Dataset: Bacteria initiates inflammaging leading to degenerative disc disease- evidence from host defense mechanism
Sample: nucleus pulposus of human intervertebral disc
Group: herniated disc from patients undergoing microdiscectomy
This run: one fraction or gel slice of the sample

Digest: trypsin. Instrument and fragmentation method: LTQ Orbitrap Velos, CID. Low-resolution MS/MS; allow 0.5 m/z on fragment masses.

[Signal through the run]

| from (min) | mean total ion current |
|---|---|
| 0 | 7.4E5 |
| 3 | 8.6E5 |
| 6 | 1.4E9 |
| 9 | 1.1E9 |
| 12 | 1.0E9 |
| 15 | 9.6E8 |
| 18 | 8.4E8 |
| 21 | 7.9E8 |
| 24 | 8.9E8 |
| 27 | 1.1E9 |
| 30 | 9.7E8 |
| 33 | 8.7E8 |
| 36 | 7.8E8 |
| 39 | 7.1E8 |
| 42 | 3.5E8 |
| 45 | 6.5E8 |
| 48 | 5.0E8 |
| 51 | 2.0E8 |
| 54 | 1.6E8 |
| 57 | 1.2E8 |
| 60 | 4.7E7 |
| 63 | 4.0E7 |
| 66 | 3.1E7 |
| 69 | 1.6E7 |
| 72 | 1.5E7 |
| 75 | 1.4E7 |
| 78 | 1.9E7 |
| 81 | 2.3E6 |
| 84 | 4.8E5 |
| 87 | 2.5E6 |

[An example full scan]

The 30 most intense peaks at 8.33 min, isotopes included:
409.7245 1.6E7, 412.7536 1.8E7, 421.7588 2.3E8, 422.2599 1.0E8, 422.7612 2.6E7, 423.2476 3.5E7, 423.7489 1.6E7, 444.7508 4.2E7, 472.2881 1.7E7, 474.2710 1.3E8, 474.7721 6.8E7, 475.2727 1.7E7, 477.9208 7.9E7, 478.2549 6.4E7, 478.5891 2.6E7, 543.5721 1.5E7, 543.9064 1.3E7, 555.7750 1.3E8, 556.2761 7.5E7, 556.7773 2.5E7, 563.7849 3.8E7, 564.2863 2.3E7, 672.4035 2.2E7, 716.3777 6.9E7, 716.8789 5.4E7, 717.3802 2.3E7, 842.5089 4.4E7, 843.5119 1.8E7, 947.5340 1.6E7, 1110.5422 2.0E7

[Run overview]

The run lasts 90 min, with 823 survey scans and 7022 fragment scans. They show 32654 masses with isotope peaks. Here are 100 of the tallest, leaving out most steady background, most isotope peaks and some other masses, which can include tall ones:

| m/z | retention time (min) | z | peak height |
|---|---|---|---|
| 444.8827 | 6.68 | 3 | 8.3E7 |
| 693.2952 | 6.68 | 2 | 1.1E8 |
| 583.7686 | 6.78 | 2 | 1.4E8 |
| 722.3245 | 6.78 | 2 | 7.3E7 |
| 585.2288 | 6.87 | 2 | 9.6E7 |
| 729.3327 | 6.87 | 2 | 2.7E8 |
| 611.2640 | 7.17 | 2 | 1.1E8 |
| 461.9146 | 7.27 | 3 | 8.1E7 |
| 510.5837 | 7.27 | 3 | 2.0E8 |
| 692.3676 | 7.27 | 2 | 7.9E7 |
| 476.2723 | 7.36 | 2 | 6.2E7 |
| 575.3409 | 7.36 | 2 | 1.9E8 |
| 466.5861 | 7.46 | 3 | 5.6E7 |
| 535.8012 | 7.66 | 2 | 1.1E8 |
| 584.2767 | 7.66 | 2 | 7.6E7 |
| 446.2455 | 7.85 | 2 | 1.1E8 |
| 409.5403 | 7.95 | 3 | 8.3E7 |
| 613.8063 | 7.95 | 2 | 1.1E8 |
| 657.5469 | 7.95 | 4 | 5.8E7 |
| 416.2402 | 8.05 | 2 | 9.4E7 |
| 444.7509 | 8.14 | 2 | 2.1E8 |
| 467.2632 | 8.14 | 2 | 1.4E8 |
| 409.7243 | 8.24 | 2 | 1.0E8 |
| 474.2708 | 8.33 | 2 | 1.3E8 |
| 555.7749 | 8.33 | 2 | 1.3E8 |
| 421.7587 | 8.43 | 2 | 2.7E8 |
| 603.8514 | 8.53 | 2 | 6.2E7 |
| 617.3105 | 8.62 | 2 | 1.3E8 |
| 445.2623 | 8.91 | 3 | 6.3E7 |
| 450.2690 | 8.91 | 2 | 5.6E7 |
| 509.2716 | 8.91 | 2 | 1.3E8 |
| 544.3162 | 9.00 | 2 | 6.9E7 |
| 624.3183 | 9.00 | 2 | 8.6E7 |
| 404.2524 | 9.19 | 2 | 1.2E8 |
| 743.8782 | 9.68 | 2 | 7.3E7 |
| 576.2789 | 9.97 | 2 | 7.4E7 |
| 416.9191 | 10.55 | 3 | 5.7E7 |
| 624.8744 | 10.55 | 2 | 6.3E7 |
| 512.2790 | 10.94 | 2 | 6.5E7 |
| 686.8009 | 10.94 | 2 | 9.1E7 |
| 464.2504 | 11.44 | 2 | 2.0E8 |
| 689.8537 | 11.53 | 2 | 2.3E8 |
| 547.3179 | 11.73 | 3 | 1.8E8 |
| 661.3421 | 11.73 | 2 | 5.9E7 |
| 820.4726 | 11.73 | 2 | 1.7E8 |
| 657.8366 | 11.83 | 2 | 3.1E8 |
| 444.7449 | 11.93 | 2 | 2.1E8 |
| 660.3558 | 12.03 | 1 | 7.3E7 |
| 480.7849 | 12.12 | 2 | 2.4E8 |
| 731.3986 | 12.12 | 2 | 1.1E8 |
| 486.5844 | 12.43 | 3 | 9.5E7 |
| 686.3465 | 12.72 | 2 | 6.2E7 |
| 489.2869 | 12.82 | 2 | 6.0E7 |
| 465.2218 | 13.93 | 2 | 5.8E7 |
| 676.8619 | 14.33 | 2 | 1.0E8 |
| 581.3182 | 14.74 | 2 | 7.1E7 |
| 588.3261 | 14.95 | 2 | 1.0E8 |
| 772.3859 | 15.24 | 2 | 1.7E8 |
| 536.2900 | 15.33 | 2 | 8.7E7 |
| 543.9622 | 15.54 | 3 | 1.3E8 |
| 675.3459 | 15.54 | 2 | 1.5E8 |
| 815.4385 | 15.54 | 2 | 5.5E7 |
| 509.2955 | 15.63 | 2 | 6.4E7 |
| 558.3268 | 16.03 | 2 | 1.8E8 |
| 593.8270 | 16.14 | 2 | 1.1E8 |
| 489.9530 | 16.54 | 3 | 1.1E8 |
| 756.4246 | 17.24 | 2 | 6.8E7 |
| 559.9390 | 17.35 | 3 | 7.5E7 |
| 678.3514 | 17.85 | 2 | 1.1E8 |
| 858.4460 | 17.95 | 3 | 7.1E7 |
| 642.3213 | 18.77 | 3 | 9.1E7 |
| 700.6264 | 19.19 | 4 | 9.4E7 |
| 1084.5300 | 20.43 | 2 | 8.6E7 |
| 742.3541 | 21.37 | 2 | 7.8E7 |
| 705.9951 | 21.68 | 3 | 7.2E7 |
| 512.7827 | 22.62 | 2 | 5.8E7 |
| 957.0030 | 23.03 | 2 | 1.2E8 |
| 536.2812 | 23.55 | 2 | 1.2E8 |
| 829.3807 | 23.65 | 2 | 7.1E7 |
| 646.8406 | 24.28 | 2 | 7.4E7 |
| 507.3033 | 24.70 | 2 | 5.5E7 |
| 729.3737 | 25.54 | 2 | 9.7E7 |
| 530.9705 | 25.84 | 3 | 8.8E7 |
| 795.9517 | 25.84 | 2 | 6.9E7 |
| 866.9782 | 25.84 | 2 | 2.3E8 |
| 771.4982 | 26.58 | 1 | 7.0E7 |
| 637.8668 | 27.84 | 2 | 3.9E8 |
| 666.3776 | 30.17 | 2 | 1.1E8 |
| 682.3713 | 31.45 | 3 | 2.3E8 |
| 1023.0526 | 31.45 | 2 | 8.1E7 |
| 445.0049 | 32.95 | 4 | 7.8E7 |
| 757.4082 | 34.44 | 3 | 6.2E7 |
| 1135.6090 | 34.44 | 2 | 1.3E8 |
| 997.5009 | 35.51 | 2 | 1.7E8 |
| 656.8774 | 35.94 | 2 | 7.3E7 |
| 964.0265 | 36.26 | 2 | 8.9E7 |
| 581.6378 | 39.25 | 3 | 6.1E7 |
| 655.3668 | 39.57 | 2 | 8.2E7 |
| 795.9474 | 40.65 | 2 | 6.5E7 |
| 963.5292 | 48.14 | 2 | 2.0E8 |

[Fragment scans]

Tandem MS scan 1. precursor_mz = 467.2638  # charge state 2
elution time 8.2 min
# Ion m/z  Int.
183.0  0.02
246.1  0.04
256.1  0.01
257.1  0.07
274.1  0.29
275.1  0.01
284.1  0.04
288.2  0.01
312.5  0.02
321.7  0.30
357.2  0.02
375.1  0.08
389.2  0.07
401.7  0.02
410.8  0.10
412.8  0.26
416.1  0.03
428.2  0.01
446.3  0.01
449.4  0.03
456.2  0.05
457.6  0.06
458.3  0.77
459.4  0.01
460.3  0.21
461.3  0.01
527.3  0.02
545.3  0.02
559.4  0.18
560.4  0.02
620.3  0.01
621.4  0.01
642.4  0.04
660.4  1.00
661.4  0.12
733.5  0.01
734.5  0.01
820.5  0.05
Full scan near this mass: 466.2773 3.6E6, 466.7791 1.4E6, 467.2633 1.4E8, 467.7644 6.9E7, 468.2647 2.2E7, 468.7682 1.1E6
Peak identities: {"246.1": "a2", "257.1": "b2-NH3", "274.1": "b2", "288.2": "y2", "321.7": "y6-H2O++", "357.2": "b3-H2O", "375.1": "b3", "389.2": "y3", "410.8": "y7++", "456.2": "b4-H2O", "458.3": "parent-H2O++", "460.3": "y4", "461.3": "y4 iso1", "545.3": "b5", "559.4": "y5", "560.4": "y5 iso1", "642.4": "y6-H2O", "660.4": "y6", "661.4": "y6 iso1", "820.5": "y7"}
Proposed peptide: LC[Carbamidomethyl]TVATLR (confidence 0.99)
From: Albumin (ALB, P02768)

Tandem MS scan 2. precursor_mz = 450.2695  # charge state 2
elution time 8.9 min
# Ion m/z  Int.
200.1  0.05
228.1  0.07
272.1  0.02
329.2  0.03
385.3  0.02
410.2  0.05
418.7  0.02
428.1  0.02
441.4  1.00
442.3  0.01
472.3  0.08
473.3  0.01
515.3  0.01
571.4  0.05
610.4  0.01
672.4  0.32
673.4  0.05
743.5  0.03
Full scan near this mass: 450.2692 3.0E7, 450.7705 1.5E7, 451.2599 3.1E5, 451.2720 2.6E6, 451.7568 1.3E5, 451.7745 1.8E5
Peak identities: {"200.1": "a2", "228.1": "b2", "272.1": "y2", "329.2": "b3", "385.3": "y3", "410.2": "b4-H2O", "441.4": "parent-H2O++", "472.3": "y4", "473.3": "y4 iso1", "515.3": "b5", "571.4": "y5", "610.4": "b6-H2O", "672.4": "y6", "673.4": "y6 iso1", "743.5": "y7"}
Proposed peptide: [Carbamidomethyl]-VATVSLPR (confidence 0.85)
From: Trypsin (P00761, Sus scrofa), a common contaminant

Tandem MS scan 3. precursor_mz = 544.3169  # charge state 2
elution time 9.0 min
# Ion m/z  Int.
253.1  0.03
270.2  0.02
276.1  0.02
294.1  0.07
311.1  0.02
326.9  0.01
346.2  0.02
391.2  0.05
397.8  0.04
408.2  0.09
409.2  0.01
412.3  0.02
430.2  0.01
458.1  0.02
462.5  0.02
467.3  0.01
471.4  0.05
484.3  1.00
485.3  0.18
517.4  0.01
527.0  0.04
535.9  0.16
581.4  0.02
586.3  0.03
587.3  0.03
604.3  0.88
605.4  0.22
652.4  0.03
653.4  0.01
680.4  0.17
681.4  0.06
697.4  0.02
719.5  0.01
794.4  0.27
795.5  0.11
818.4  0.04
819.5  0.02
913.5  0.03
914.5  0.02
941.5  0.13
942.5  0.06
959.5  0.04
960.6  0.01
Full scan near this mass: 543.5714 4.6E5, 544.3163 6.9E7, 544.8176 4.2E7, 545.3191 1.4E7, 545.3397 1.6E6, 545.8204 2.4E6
Peak identities: {"253.1": "b2-NH3", "294.1": "y2", "391.2": "y3-NH3", "397.8": "b7++", "408.2": "y3", "409.2": "y3 iso1", "471.4": "b8++", "484.3": "b4", "485.3": "b4 iso1", "581.4": "b5", "586.3": "y5-H2O", "587.3": "y5-NH3", "604.3": "y5", "605.4": "y5 iso1", "652.4": "a6", "680.4": "b6", "681.4": "b6 iso1", "794.4": "b7", "795.5": "b7 iso1", "818.4": "y7", "819.5": "y7 iso1", "913.5": "a8", "941.5": "b8", "942.5": "b8 iso1"}
Proposed peptide: LRVDPVNFK (confidence 0.99)
From: Hemoglobin subunit alpha (HBA1, P69905) (or a close relative)

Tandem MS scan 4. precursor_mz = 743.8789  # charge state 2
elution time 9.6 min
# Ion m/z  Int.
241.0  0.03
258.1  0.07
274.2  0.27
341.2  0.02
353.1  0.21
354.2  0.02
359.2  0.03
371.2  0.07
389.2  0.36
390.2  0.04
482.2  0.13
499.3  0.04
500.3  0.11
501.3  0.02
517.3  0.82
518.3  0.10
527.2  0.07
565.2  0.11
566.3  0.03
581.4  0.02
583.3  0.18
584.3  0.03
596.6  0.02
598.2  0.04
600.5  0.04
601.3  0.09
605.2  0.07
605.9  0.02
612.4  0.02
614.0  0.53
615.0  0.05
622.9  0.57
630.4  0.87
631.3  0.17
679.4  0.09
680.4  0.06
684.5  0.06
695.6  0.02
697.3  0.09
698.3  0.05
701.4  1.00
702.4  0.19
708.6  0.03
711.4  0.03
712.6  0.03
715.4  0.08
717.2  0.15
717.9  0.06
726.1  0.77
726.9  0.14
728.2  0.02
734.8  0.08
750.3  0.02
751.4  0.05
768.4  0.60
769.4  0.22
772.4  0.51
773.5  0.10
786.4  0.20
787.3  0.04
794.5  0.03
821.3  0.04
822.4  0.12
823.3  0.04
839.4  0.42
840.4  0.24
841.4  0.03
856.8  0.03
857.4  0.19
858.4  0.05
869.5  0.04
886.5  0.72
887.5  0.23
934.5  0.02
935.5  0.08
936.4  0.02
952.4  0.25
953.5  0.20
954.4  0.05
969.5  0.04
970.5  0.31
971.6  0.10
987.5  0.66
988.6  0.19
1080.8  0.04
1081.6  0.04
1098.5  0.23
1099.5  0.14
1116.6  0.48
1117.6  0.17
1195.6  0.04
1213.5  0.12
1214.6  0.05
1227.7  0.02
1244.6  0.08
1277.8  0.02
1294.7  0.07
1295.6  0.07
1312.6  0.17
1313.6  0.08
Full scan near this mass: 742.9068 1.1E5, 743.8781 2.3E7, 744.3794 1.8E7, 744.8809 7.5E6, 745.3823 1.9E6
Peak identities: {"274.2": "y2", "353.1": "b3-H2O", "389.2": "y3", "390.2": "y3 iso1", "482.2": "b4-H2O", "499.3": "y4-H2O", "500.3": "b4", "501.3": "b4 iso1", "517.3": "y4", "518.3": "y4 iso1", "583.3": "b5-H2O", "601.3": "b5", "612.4": "y5-H2O", "614.0": "y11-H2O++", "622.9": "y11++", "630.4": "y5", "631.3": "y5 iso1", "679.4": "y12++", "697.3": "b6-H2O", "701.4": "y6", "702.4": "y6 iso1", "715.4": "b6", "734.8": "parent-H2O++", "768.4": "b7-H2O", "772.4": "y7", "773.5": "y7 iso1", "786.4": "b7", "787.3": "b7 iso1", "839.4": "b8-H2O", "857.4": "b8", "858.4": "b8 iso1", "869.5": "y8-NH3", "886.5": "y8", "887.5": "y8 iso1", "952.4": "b9-H2O", "969.5": "y9-H2O", "970.5": "b9", "971.6": "b9 iso1", "987.5": "y9", "988.6": "y9 iso1", "1081.6": "b10-NH3", "1098.5": "b10", "1099.5": "b10 iso1", "1116.6": "y10", "1117.6": "y10 iso1", "1195.6": "b11-H2O", "1213.5": "b11", "1214.6": "b11 iso1", "1244.6": "y11", "1294.7": "b12-H2O", "1295.6": "b12-NH3", "1312.6": "b12", "1313.6": "b12 iso1"}
Proposed peptide: ELQETNAALQDVR (confidence 0.99)
From: Cartilage oligomeric matrix protein (COMP, P49747)

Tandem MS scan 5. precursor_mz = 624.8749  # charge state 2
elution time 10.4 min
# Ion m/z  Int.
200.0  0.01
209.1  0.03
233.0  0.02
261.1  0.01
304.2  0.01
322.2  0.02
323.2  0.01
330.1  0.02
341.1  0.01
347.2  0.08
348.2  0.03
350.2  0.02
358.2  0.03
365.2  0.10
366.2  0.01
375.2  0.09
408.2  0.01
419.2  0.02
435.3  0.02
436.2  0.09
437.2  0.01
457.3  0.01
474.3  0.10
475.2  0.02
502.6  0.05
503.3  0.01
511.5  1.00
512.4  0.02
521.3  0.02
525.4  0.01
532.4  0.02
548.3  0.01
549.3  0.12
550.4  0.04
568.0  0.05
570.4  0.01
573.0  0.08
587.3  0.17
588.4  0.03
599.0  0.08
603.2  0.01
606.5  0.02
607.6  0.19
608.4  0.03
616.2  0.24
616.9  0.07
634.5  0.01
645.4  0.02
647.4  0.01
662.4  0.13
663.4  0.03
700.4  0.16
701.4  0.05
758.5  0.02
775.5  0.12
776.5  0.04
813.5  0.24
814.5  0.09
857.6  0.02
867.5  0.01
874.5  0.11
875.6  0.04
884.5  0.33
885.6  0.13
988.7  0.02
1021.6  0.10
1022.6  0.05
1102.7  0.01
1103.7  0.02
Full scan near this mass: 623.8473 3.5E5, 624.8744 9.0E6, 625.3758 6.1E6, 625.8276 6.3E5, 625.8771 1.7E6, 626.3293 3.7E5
Peak identities: {"347.2": "b3-H2O", "358.2": "y3-NH3", "365.2": "b3", "366.2": "b3 iso1", "375.2": "y3", "436.2": "b4", "437.2": "b4 iso1", "474.3": "y4", "475.2": "y4 iso1", "511.5": "y9++", "532.4": "b5-NH3", "549.3": "b5", "550.4": "b5 iso1", "568.0": "y10++", "587.3": "y5", "588.4": "y5 iso1", "662.4": "b6", "663.4": "b6 iso1", "700.4": "y6", "701.4": "y6 iso1", "758.5": "b7-NH3", "775.5": "b7", "776.5": "b7 iso1", "813.5": "y7", "814.5": "y7 iso1", "874.5": "b8", "875.6": "b8 iso1", "884.5": "y8", "885.6": "y8 iso1", "988.7": "b9", "1021.6": "y9", "1022.6": "y9 iso1"}
Proposed peptide: NLHALILVNNK (confidence 0.99)
From: Decorin (DCN, P07585)

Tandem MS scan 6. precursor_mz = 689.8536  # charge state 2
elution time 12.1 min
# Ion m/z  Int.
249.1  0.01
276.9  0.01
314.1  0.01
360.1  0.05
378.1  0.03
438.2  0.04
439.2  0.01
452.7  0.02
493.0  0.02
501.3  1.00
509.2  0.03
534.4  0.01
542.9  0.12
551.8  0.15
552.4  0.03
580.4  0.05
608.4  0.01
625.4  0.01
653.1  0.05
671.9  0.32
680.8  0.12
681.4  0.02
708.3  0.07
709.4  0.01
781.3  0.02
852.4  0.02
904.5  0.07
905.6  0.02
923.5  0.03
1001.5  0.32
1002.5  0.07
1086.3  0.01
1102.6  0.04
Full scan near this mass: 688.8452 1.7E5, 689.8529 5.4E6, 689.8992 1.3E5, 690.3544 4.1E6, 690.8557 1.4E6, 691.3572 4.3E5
Peak identities: {"360.1": "b3-H2O", "378.1": "b3", "438.2": "y3", "439.2": "y3 iso1", "501.3": "y9++", "509.2": "y4", "542.9": "y10-H2O++", "551.8": "y10++", "580.4": "y5", "680.8": "parent-H2O++", "708.3": "y6", "709.4": "y6 iso1", "781.3": "b7-H2O", "852.4": "b8-H2O", "904.5": "y8", "905.6": "y8 iso1", "923.5": "b9-H2O", "1001.5": "y9", "1002.5": "y9 iso1", "1102.6": "y10"}
Proposed peptide: EFTPPVQAAYQK (confidence 0.99)
From: Hemoglobin subunit beta (HBB, P68871) (or a close relative)

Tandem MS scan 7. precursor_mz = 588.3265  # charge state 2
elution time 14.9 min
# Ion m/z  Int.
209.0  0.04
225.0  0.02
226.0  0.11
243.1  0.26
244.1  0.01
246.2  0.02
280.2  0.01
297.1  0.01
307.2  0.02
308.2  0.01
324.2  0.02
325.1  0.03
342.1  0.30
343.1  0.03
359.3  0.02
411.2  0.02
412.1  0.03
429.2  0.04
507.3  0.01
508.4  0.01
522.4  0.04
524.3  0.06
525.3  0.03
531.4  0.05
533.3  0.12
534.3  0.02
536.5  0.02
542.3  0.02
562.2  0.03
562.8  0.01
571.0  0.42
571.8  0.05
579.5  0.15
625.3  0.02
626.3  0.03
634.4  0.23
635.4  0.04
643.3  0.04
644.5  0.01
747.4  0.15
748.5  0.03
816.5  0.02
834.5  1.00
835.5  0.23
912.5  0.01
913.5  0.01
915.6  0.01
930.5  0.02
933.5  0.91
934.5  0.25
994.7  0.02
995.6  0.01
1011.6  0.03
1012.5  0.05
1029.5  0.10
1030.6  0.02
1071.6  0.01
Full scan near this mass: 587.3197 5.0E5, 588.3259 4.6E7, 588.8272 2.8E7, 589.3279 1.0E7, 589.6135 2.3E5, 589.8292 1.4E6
Peak identities: {"226.0": "b2-NH3", "243.1": "b2", "325.1": "b3-NH3", "342.1": "b3", "359.3": "y3", "412.1": "b4-NH3", "429.2": "b4", "522.4": "y9-H2O++", "524.3": "b5-H2O", "531.4": "y9++", "533.3": "y4", "534.3": "y4 iso1", "542.3": "b5", "579.5": "parent-H2O++", "625.3": "b6-H2O", "626.3": "b6-NH3", "634.4": "y5", "635.4": "y5 iso1", "643.3": "b6", "644.5": "b6 iso1", "747.4": "y6", "748.5": "y6 iso1", "816.5": "y7-H2O", "834.5": "y7", "835.5": "y7 iso1", "930.5": "b8", "933.5": "y8", "934.5": "y8 iso1", "1011.6": "b9-H2O", "1012.5": "b9-NH3", "1029.5": "b9", "1030.6": "b9 iso1"}
Proposed peptide: NQVSLTC[Propionamide]LVK (confidence 0.90)
From: Immunoglobulin gamma-1 heavy chain (P0DOX5) (or a close relative)

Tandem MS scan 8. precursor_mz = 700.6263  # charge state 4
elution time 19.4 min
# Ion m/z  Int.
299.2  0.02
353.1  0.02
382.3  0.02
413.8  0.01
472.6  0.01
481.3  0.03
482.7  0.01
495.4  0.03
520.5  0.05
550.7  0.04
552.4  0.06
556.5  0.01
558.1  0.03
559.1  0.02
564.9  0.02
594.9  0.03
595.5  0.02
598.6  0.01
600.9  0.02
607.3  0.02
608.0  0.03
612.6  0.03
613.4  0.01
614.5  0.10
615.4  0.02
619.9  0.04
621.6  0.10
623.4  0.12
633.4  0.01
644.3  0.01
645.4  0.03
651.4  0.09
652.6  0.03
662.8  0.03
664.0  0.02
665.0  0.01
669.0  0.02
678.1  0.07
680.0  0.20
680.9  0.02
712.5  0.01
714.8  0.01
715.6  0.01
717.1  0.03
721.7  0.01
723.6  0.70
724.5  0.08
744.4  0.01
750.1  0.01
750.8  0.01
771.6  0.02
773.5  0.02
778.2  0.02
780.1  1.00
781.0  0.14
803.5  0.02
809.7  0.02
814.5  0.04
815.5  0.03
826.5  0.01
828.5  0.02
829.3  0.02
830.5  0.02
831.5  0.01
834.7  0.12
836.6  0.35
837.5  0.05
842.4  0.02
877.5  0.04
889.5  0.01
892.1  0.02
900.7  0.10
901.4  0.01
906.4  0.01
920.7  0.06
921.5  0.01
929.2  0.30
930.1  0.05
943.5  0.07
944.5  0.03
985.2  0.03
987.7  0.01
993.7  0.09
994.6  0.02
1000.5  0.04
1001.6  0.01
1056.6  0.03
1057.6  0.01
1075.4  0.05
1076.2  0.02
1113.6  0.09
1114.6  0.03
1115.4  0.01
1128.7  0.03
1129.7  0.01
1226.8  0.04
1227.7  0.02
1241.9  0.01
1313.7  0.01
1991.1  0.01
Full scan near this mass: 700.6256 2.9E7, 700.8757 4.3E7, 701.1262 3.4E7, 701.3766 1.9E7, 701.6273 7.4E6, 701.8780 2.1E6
Peak identities: {"495.4": "y8++", "520.5": "y13+++", "552.4": "b6", "558.1": "y14+++", "564.9": "b11++", "600.9": "y15+++", "614.5": "y5-H2O or y10-H2O++", "619.9": "y16+++", "621.6": "b12++", "623.4": "y10++ or a7", "651.4": "b7", "652.6": "b7 iso1", "662.8": "y17+++", "678.1": "b13++", "680.0": "y11++", "723.6": "y12++", "778.2": "b15++", "780.1": "y13++", "814.5": "b8", "834.7": "y22+++", "836.6": "y14++", "900.7": "y15++", "929.2": "y16++", "943.5": "b9", "944.5": "b9 iso1", "993.7": "y17++", "1000.5": "b10", "1001.6": "b10 iso1", "1128.7": "b11", "1129.7": "b11 iso1"}
Proposed peptide: GLKPGVVYEGQLISIQQYGHQEVTR (confidence 0.99)
From: Fibronectin (FN1, P02751)

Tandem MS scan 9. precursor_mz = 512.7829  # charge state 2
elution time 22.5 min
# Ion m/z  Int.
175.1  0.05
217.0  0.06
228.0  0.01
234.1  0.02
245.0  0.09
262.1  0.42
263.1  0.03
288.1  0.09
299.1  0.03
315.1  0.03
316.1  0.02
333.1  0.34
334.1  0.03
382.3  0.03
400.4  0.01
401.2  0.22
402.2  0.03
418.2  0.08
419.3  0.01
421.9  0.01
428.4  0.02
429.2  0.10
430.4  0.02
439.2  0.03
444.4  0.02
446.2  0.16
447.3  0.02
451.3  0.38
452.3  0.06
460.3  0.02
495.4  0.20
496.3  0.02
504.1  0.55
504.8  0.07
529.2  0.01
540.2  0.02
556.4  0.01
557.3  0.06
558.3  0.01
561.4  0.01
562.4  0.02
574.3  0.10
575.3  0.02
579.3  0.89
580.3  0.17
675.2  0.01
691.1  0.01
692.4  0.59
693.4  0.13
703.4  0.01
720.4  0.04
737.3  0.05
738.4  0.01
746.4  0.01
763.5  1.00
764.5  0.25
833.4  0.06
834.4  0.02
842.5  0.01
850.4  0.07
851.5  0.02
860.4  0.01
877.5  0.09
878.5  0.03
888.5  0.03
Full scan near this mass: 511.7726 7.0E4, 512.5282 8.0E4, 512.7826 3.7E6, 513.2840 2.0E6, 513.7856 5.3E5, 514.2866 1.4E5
Peak identities: {"175.1": "y1", "234.1": "a2", "245.0": "b2-NH3", "262.1": "b2", "288.1": "y2", "315.1": "b3-H2O", "333.1": "b3", "382.3": "y6++", "418.2": "a4", "429.2": "b4-NH3", "430.4": "b4-NH3 iso1", "439.2": "y7++", "446.2": "b4", "447.3": "b4 iso1", "451.3": "y3", "452.3": "y3 iso1", "504.1": "parent-H2O++", "557.3": "b5-NH3", "558.3": "b5-NH3 iso1", "574.3": "b5", "575.3": "b5 iso1", "579.3": "y4", "580.3": "y4 iso1", "692.4": "y5", "693.4": "y5 iso1", "720.4": "b6-NH3", "737.3": "b6", "738.4": "b6 iso1", "763.5": "y6", "764.5": "y6 iso1", "833.4": "b7-NH3", "834.4": "b7-NH3 iso1", "850.4": "b7", "851.5": "b7 iso1", "877.5": "y7", "878.5": "y7 iso1"}
Proposed peptide: FNALQYLR (confidence 0.99)
From: Lumican (LUM, P51884)

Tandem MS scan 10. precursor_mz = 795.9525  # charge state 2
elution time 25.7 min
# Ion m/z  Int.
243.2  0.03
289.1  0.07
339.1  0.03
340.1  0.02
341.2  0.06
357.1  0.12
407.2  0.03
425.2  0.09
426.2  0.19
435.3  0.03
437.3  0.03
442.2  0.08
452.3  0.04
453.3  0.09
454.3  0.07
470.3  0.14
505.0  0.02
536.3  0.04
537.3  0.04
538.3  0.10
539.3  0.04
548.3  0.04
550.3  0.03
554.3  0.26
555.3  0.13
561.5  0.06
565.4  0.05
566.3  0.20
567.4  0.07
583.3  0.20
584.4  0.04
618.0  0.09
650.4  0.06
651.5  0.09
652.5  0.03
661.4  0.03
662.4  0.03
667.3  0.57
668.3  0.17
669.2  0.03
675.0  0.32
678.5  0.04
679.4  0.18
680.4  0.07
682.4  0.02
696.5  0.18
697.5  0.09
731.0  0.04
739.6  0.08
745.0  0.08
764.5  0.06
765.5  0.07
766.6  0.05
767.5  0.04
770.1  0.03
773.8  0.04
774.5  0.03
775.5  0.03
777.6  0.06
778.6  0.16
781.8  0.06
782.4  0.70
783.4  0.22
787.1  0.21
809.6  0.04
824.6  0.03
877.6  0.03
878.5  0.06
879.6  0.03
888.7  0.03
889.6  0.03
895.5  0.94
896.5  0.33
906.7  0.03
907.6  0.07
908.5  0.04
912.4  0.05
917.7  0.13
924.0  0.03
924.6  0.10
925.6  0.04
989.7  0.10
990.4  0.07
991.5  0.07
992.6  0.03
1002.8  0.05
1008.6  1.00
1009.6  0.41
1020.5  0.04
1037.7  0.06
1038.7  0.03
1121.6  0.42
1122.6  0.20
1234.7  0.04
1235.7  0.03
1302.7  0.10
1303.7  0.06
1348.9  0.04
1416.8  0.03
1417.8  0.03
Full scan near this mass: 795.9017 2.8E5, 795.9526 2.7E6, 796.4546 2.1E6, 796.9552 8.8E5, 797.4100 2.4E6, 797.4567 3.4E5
Peak identities: {"243.2": "b2", "289.1": "y2", "339.1": "b3-H2O", "357.1": "b3", "426.2": "y3", "442.2": "a4", "452.3": "b4-H2O", "453.3": "b4-NH3", "470.3": "b4", "536.3": "y4-H2O", "537.3": "y4-NH3", "554.3": "y4", "565.4": "b5-H2O", "566.3": "b5-NH3", "567.4": "b5-NH3 iso1", "583.3": "b5", "584.4": "b5 iso1", "618.0": "y10++", "650.4": "y5-NH3", "667.3": "y5", "668.3": "y5 iso1", "675.0": "y11++", "678.5": "b6-H2O", "679.4": "b6-NH3", "680.4": "b6-NH3 iso1", "696.5": "b6", "697.5": "b6 iso1", "765.5": "y6-NH3", "782.4": "y6", "783.4": "y6 iso1", "787.1": "parent-H2O++", "809.6": "b7", "878.5": "y7-NH3", "879.6": "y7-NH3 iso1", "895.5": "y7", "896.5": "y7 iso1", "907.6": "b8-NH3", "908.5": "b8-NH3 iso1", "924.6": "b8", "925.6": "b8 iso1", "1008.6": "y8", "1009.6": "y8 iso1", "1037.7": "b9", "1038.7": "b9 iso1", "1121.6": "y9", "1122.6": "y9 iso1", "1234.7": "y10", "1235.7": "y10 iso1", "1302.7": "b11", "1303.7": "b11 iso1", "1416.8": "b12", "1417.8": "b12 iso1"}
Proposed peptide: LENLLLLDLQHNR (confidence 0.99)
From: Prolargin (PRELP, P51888)

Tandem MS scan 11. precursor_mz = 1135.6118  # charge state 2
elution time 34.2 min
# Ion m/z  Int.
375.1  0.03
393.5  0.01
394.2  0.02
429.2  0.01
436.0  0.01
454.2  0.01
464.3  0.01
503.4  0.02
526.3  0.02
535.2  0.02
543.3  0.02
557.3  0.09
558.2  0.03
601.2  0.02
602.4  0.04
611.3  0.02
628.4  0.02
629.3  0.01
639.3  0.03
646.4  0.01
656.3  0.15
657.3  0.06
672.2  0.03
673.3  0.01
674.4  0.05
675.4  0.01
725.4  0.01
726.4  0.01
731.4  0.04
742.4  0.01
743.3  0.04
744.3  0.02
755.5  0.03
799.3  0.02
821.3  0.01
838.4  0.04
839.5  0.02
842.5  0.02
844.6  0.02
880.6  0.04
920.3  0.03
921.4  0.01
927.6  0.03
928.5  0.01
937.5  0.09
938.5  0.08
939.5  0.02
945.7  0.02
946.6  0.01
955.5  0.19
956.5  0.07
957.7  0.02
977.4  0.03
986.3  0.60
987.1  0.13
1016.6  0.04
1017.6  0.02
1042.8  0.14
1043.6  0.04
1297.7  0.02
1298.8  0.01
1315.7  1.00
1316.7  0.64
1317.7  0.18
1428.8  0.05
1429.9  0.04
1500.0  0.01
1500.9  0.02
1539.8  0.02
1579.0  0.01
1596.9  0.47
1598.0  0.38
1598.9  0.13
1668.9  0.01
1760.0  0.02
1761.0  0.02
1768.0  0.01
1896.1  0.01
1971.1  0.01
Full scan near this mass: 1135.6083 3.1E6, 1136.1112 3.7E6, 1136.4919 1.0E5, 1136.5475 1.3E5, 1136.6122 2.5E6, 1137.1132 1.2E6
Peak identities: {"375.1": "y3", "503.4": "y4", "557.3": "y10-H2O++", "602.4": "y5", "656.3": "b6-H2O", "674.4": "b6", "675.4": "b6 iso1", "731.4": "y6", "743.3": "a7", "842.5": "b8", "880.6": "y16++", "937.5": "b9-H2O", "955.5": "b9", "956.5": "b9 iso1", "986.3": "y18++", "1016.6": "y9", "1017.6": "y9 iso1", "1042.8": "y19++", "1315.7": "y12", "1316.7": "y12 iso1", "1428.8": "y13", "1429.9": "y13 iso1", "1539.8": "b15", "1596.9": "y15", "1598.0": "y15 iso1", "1668.9": "b16"}
Proposed peptide: VSLPNYPAIPSDATLEVQSLR (confidence 0.99)
From: Aggrecan core protein (ACAN, P16112)

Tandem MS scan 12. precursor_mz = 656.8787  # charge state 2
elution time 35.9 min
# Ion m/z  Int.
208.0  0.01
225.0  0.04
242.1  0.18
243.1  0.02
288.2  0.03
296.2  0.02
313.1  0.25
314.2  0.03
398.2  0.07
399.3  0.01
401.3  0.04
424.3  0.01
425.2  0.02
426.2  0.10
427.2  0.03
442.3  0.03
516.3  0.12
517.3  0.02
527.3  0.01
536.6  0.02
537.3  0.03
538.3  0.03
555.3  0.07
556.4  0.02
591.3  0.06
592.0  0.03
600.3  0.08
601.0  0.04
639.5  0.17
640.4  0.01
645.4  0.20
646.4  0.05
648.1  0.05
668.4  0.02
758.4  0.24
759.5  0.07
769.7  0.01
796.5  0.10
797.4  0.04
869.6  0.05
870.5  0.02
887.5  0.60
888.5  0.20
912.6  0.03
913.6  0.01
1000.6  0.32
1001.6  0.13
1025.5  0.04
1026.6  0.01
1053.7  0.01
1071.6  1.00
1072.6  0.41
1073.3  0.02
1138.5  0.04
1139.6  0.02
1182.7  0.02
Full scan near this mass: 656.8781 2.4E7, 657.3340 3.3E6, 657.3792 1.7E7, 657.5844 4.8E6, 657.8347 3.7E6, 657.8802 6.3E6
Peak identities: {"225.0": "b2-NH3", "242.1": "b2", "288.2": "y2", "296.2": "b3-NH3", "313.1": "b3", "398.2": "a4", "401.3": "y3", "426.2": "b4", "427.2": "b4 iso1", "516.3": "y4", "517.3": "y4 iso1", "537.3": "b5-H2O", "538.3": "b5-NH3", "555.3": "b5", "556.4": "b5 iso1", "591.3": "y10-H2O++", "600.3": "y10++", "645.4": "y5", "646.4": "y5 iso1", "648.1": "parent-H2O++", "668.4": "b6", "758.4": "y6", "759.5": "y6 iso1", "797.4": "b7", "869.6": "y7-H2O", "887.5": "y7", "888.5": "y7 iso1", "912.6": "b8", "913.6": "b8 iso1", "1000.6": "y8", "1001.6": "y8 iso1", "1025.5": "b9", "1026.6": "b9 iso1", "1071.6": "y9", "1072.6": "y9 iso1", "1138.5": "b10", "1139.6": "b10 iso1", "1182.7": "y10-NH3"}
Proposed peptide: IQAIELEDLLR (confidence 0.99)
From: Biglycan (BGN, P21810)

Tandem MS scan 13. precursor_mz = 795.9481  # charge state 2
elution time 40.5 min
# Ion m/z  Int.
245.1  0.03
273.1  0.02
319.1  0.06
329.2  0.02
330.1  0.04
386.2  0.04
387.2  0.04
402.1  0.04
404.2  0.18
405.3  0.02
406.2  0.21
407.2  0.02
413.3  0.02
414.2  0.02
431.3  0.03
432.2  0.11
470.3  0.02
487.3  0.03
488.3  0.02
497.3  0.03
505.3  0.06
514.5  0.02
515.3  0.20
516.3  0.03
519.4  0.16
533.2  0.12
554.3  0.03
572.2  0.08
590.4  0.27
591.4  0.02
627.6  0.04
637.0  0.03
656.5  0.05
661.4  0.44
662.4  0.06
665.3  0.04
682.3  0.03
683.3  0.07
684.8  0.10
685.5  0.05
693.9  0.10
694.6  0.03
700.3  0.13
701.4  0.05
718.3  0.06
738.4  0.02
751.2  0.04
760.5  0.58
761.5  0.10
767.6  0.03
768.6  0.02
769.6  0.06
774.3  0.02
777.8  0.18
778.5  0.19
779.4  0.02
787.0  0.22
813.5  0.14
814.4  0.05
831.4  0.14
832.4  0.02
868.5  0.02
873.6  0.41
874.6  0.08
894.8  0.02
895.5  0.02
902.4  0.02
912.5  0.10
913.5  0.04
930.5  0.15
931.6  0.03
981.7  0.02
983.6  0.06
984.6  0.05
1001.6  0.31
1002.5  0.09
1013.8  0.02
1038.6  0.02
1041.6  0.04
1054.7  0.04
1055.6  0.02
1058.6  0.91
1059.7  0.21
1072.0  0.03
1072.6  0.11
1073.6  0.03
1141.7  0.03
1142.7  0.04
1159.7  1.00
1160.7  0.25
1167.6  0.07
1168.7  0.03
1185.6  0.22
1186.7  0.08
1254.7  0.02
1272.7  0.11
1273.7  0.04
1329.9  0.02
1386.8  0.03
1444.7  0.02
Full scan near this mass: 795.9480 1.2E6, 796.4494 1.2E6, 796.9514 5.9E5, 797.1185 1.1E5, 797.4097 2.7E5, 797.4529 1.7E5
Peak identities: {"404.2": "a5", "406.2": "y4", "407.2": "y4 iso1", "432.2": "b5", "505.3": "a6", "515.3": "b6-H2O", "519.4": "y5", "533.2": "b6", "572.2": "b7-H2O", "590.4": "y6 or b7", "661.4": "y7", "662.4": "y7 iso1", "693.9": "y15++", "700.3": "b8-H2O", "718.3": "b8", "760.5": "y8", "761.5": "y8 iso1", "767.6": "y16++", "787.0": "parent-H2O++", "813.5": "b9-H2O", "831.4": "b9", "832.4": "b9 iso1", "873.6": "y9", "874.6": "y9 iso1", "912.5": "b10-H2O", "930.5": "b10", "931.6": "b10 iso1", "1001.6": "y10 or b11", "1041.6": "y11-NH3", "1058.6": "y11", "1059.7": "y11 iso1", "1072.6": "b12", "1073.6": "b12 iso1", "1141.7": "y12-H2O", "1142.7": "y12-NH3", "1159.7": "y12", "1160.7": "y12 iso1", "1167.6": "b13-H2O", "1185.6": "b13", "1186.7": "b13 iso1", "1272.7": "b14 or y13", "1386.8": "y15", "1444.7": "b16"}
Proposed peptide: GFGGLTGQIVAALSTAK (confidence 0.99)
From: Proteoglycan 4 (PRG4, Q92954)

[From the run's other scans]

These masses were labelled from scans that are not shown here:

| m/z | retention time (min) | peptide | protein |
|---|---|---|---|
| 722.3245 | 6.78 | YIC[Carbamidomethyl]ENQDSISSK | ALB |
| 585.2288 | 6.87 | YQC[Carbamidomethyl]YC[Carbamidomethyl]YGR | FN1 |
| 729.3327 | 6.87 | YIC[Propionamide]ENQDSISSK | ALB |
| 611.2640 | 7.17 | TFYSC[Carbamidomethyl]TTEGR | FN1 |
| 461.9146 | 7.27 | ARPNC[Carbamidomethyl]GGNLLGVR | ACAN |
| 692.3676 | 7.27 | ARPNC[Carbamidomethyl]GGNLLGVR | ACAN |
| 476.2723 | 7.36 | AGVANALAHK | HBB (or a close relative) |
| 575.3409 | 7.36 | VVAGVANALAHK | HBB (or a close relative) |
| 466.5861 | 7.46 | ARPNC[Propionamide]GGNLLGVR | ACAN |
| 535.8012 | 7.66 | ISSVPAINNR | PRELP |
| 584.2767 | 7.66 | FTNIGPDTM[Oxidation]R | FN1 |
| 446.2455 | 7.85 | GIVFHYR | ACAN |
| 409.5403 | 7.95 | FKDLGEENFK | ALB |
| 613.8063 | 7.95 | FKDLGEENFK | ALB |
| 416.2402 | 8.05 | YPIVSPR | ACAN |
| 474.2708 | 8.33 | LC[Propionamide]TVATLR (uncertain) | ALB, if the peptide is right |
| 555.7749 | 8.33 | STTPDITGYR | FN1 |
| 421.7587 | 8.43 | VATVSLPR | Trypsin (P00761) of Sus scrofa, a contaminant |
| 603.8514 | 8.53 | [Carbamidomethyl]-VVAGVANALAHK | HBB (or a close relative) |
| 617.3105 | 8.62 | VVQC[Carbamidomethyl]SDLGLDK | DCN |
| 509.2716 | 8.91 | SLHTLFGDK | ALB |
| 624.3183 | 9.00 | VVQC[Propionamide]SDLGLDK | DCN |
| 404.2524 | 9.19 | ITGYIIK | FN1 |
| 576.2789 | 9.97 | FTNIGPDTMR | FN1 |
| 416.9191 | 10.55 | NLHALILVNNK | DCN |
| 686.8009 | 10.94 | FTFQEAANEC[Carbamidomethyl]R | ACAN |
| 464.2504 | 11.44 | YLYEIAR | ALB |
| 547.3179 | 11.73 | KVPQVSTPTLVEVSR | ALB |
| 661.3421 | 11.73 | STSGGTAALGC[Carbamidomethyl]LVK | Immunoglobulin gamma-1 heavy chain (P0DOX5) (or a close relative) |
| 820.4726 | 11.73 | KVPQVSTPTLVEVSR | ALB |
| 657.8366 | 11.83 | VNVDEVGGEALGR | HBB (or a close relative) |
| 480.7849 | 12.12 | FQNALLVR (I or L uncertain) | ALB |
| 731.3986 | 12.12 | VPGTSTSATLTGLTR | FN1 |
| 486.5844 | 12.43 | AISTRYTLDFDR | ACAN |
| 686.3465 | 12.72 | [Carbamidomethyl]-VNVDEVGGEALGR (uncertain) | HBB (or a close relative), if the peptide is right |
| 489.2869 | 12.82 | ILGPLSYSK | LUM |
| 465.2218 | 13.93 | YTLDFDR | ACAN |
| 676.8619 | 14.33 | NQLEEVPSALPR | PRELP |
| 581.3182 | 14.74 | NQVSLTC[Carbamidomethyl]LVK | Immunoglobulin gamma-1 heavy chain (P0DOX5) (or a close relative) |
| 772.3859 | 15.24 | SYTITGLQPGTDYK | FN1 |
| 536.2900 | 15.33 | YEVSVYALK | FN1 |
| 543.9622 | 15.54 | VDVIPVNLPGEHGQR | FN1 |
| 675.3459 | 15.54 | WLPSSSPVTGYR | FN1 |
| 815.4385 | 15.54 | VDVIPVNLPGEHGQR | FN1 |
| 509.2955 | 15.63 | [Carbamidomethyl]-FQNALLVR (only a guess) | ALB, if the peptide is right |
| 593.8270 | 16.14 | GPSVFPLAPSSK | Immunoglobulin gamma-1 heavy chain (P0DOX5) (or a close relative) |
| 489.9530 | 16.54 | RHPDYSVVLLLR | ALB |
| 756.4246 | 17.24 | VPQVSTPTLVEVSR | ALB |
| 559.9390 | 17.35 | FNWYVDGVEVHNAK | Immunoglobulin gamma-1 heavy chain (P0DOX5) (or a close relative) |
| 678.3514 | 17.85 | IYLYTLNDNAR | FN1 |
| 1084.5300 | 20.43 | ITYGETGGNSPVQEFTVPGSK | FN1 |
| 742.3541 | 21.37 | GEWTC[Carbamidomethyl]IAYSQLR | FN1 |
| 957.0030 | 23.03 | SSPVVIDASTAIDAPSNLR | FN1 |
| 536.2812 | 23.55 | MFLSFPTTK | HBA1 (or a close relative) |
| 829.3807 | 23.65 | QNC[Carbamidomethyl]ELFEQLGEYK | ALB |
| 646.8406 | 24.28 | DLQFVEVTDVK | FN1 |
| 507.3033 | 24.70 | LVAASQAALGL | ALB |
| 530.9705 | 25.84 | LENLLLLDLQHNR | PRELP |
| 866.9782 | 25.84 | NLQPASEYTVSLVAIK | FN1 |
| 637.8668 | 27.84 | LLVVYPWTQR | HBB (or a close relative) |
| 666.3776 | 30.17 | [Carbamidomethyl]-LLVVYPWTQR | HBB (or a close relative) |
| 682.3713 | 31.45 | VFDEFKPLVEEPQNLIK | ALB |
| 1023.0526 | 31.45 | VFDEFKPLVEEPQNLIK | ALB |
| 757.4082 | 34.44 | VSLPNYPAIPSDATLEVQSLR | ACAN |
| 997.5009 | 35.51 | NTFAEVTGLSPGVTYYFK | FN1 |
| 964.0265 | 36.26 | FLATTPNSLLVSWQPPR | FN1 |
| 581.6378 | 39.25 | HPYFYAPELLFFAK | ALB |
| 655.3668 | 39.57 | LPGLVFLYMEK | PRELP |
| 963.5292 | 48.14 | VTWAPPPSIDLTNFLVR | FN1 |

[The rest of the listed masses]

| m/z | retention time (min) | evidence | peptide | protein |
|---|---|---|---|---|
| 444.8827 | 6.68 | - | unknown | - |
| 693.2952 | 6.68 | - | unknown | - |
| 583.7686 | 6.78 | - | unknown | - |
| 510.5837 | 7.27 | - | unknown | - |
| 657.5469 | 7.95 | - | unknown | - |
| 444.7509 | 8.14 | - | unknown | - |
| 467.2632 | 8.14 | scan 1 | LC[Carbamidomethyl]TVATLR | ALB |
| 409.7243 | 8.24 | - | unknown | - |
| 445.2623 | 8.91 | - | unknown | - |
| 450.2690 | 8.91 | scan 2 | [Carbamidomethyl]-VATVSLPR | Trypsin (P00761) of Sus scrofa, a contaminant |
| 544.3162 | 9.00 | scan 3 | LRVDPVNFK | HBA1 (or a close relative) |
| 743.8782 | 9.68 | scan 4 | ELQETNAALQDVR | COMP |
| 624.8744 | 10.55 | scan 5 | NLHALILVNNK | DCN |
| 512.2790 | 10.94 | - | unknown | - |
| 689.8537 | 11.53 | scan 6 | EFTPPVQAAYQK | HBB (or a close relative) |
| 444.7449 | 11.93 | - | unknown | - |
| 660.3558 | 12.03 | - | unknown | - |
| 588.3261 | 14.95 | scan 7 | NQVSLTC[Propionamide]LVK | Immunoglobulin gamma-1 heavy chain (P0DOX5) (or a close relative) |
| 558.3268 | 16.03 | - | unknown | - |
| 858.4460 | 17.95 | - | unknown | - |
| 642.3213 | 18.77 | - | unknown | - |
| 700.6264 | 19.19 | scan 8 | GLKPGVVYEGQLISIQQYGHQEVTR | FN1 |
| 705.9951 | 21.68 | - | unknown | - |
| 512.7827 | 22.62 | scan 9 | FNALQYLR | LUM |
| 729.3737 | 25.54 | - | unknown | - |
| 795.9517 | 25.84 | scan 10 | LENLLLLDLQHNR | PRELP |
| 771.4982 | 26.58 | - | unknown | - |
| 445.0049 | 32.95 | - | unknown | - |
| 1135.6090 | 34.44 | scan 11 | VSLPNYPAIPSDATLEVQSLR | ACAN |
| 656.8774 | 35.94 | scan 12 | IQAIELEDLLR | BGN |
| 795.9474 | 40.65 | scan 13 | GFGGLTGQIVAALSTAK | PRG4 |

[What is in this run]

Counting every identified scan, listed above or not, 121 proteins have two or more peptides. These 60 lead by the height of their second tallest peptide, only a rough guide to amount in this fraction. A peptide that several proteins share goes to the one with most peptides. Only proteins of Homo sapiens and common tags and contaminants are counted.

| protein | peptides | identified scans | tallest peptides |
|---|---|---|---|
| Hemoglobin subunit beta (HBB, P68871) | 18 | 99 | 3.9E8 3.1E8 2.3E8 |
| Albumin (ALB, P02768) | 49 | 403 | 3.0E8 2.7E8 2.4E8 |
| Fibronectin (FN1, P02751) | 98 | 655 | 2.3E8 2.0E8 1.7E8 |
| Decorin (DCN, P07585) | 20 | 67 | 1.8E8 1.3E8 6.3E7 |
| Hemoglobin subunit alpha (HBA1, P69905) | 10 | 62 | 1.8E8 1.2E8 1.0E8 |
| Aggrecan core protein (ACAN, P16112) | 27 | 117 | 1.3E8 1.1E8 9.5E7 |
| Prolargin (PRELP, P51888) | 23 | 74 | 1.1E8 1.0E8 8.8E7 |
| Immunoglobulin gamma-1 heavy chain (P0DOX5) (or a close relative) | 17 | 63 | 1.1E8 1.0E8 8.4E7 |
| Trypsin (P00761, Sus scrofa), a common contaminant | 5 | 14 | 2.7E8 9.9E7 2.6E7 |
| Lumican (LUM, P51884) | 13 | 46 | 7.2E7 6.0E7 5.8E7 |
| Cartilage oligomeric matrix protein (COMP, P49747) | 18 | 84 | 7.3E7 5.5E7 3.6E7 |
| Serotransferrin (TF, P02787) | 38 | 80 | 5.1E7 4.3E7 2.8E7 |
| Biglycan (BGN, P21810) | 16 | 46 | 7.3E7 3.5E7 3.2E7 |
| Fibromodulin (FMOD, Q06828) | 8 | 70 | 3.6E7 3.4E7 2.9E7 |
| Keratin, type II cytoskeletal 1 (KRT1, P04264), a common contaminant | 19 | 22 | 3.8E7 3.4E7 3.0E7 |
| Cartilage intermediate layer protein 1 (CILP, O75339) | 23 | 56 | 3.2E7 2.8E7 2.7E7 |
| Chondroadherin (CHAD, O15335) | 12 | 31 | 3.6E7 2.6E7 2.0E7 |
| Alpha-1-antitrypsin (SERPINA1, P01009) | 13 | 32 | 3.1E7 2.5E7 1.5E7 |
| Collagen alpha-3(VI) chain (COL6A3, P12111) | 70 | 135 | 2.2E7 2.2E7 1.9E7 |
| Proteoglycan 4 (PRG4, Q92954) | 16 | 33 | 6.5E7 2.2E7 2.1E7 |
| Clusterin (CLU, P10909) | 12 | 23 | 3.9E7 2.1E7 1.3E7 |
| Collagen alpha-1(VI) chain (COL6A1, P12109) | 18 | 48 | 4.8E7 1.9E7 1.5E7 |
| Fibrinogen gamma chain (FGG, P02679) | 12 | 24 | 2.6E7 1.9E7 1.5E7 |
| Immunoglobulin heavy constant gamma 2 (IGHG2, P01859) | 4 | 14 | 3.7E7 1.7E7 3.6E6 |
| Keratin, type I cytoskeletal 10 (KRT10, P13645), a common contaminant | 18 | 34 | 2.4E7 1.6E7 1.4E7 |
| Immunoglobulin heavy constant gamma 3 (IGHG3, P01860) | 5 | 26 | 3.7E7 1.6E7 4.9E6 |
| Lactadherin (MFGE8, Q08431) | 9 | 16 | 1.7E7 1.5E7 9.4E6 |
| Collagen alpha-2(VI) chain (COL6A2, P12110) | 10 | 15 | 1.4E7 1.4E7 5.5E6 |
| Immunoglobulin heavy constant alpha 1 (IGHA1, P01876) | 7 | 12 | 1.6E7 1.4E7 1.3E7 |
| Keratin, type II cytoskeletal 2 epidermal (KRT2, P35908), a common contaminant | 9 | 9 | 1.7E7 1.4E7 1.4E7 |
| Haptoglobin (HP, P00738) | 6 | 9 | 4.7E7 1.4E7 6.1E6 |
| Complement C3 (C3, P01024) | 49 | 80 | 1.5E7 1.3E7 1.1E7 |
| Immunoglobulin kappa light chain (P0DOX7) (or a close relative) | 6 | 15 | 2.5E7 1.3E7 9.1E6 |
| Versican core protein (VCAN, P13611) | 10 | 13 | 1.5E7 1.2E7 9.5E6 |
| Alpha-1-antichymotrypsin (SERPINA3, P01011) | 9 | 13 | 1.3E7 1.2E7 9.4E6 |
| Target of Nesh-SH3 (ABI3BP, Q7Z7G0) | 14 | 20 | 1.5E7 9.2E6 8.5E6 |
| Carbonic anhydrase 1 (CA1, P00915) | 6 | 6 | 1.1E7 8.7E6 7.9E6 |
| Hemopexin (HPX, P02790) | 10 | 12 | 8.6E6 8.3E6 5.2E6 |
| Fibrinogen beta chain (FGB, P02675) | 12 | 13 | 9.5E6 8.2E6 6.7E6 |
| Plasma protease C1 inhibitor (SERPING1, P05155) | 9 | 12 | 1.1E7 7.8E6 6.5E6 |
| Alpha-2-macroglobulin (A2M, P01023) | 32 | 40 | 1.2E7 7.4E6 7.2E6 |
| Actin, cytoplasmic 2 (ACTG1, P63261) (or a close relative) | 6 | 7 | 8.2E6 7.1E6 5.8E6 |
| Keratin, type I cytoskeletal 16 (KRT16, P08779), a common contaminant | 6 | 6 | 7.0E6 6.5E6 4.1E6 |
| Hemoglobin subunit delta (HBD, P02042) | 4 | 6 | 1.7E7 6.5E6 2.6E6 |
| Hyaluronan and proteoglycan link protein 1 (HAPLN1, P10915) | 9 | 19 | 1.1E7 5.9E6 5.0E6 |
| Complement C4-B (C4B, P0C0L5) | 21 | 28 | 5.5E6 5.2E6 5.2E6 |
| Transforming growth factor-beta-induced protein ig-h3 (TGFBI, Q15582) | 11 | 24 | 5.3E6 5.1E6 2.8E6 |
| Keratin, type I cytoskeletal 9 (KRT9, P35527), a common contaminant | 13 | 15 | 6.5E6 5.1E6 4.9E6 |
| Band 3 anion transport protein (SLC4A1, P02730) | 10 | 13 | 5.4E6 4.8E6 2.7E6 |
| Apolipoprotein A-I (APOA1, P02647) | 5 | 6 | 7.0E6 4.8E6 2.1E6 |
| Mimecan (OGN, P20774) | 8 | 17 | 8.2E6 4.6E6 4.6E6 |
| Serine protease HTRA1 (HTRA1, Q92743) | 4 | 7 | 5.7E6 4.6E6 3.4E6 |
| Keratin, type II cytoskeletal 6A (KRT6A, P02538) (or a close relative), a common contaminant | 5 | 6 | 6.1E6 4.5E6 3.9E6 |
| Albumin (ALB, P02769, Bos taurus), a common contaminant | 2 | 2 | 8.4E6 3.9E6 |
| Immunoglobulin heavy constant mu (IGHM, P01871) | 8 | 13 | 4.1E6 3.7E6 3.0E6 |
| Gelsolin (GSN, P06396) | 12 | 14 | 7.9E6 3.6E6 3.3E6 |
| Alpha-1B-glycoprotein (A1BG, P04217) | 8 | 10 | 4.4E6 3.4E6 2.5E6 |
| Kininogen-1 (KNG1, P01042) | 4 | 4 | 3.7E6 3.3E6 2.5E6 |
| Collagen alpha-1(XII) chain (COL12A1, Q99715) | 17 | 19 | 9.6E6 3.2E6 2.5E6 |
| Complement factor B (CFB, P00751) | 7 | 8 | 6.5E6 3.1E6 2.3E6 |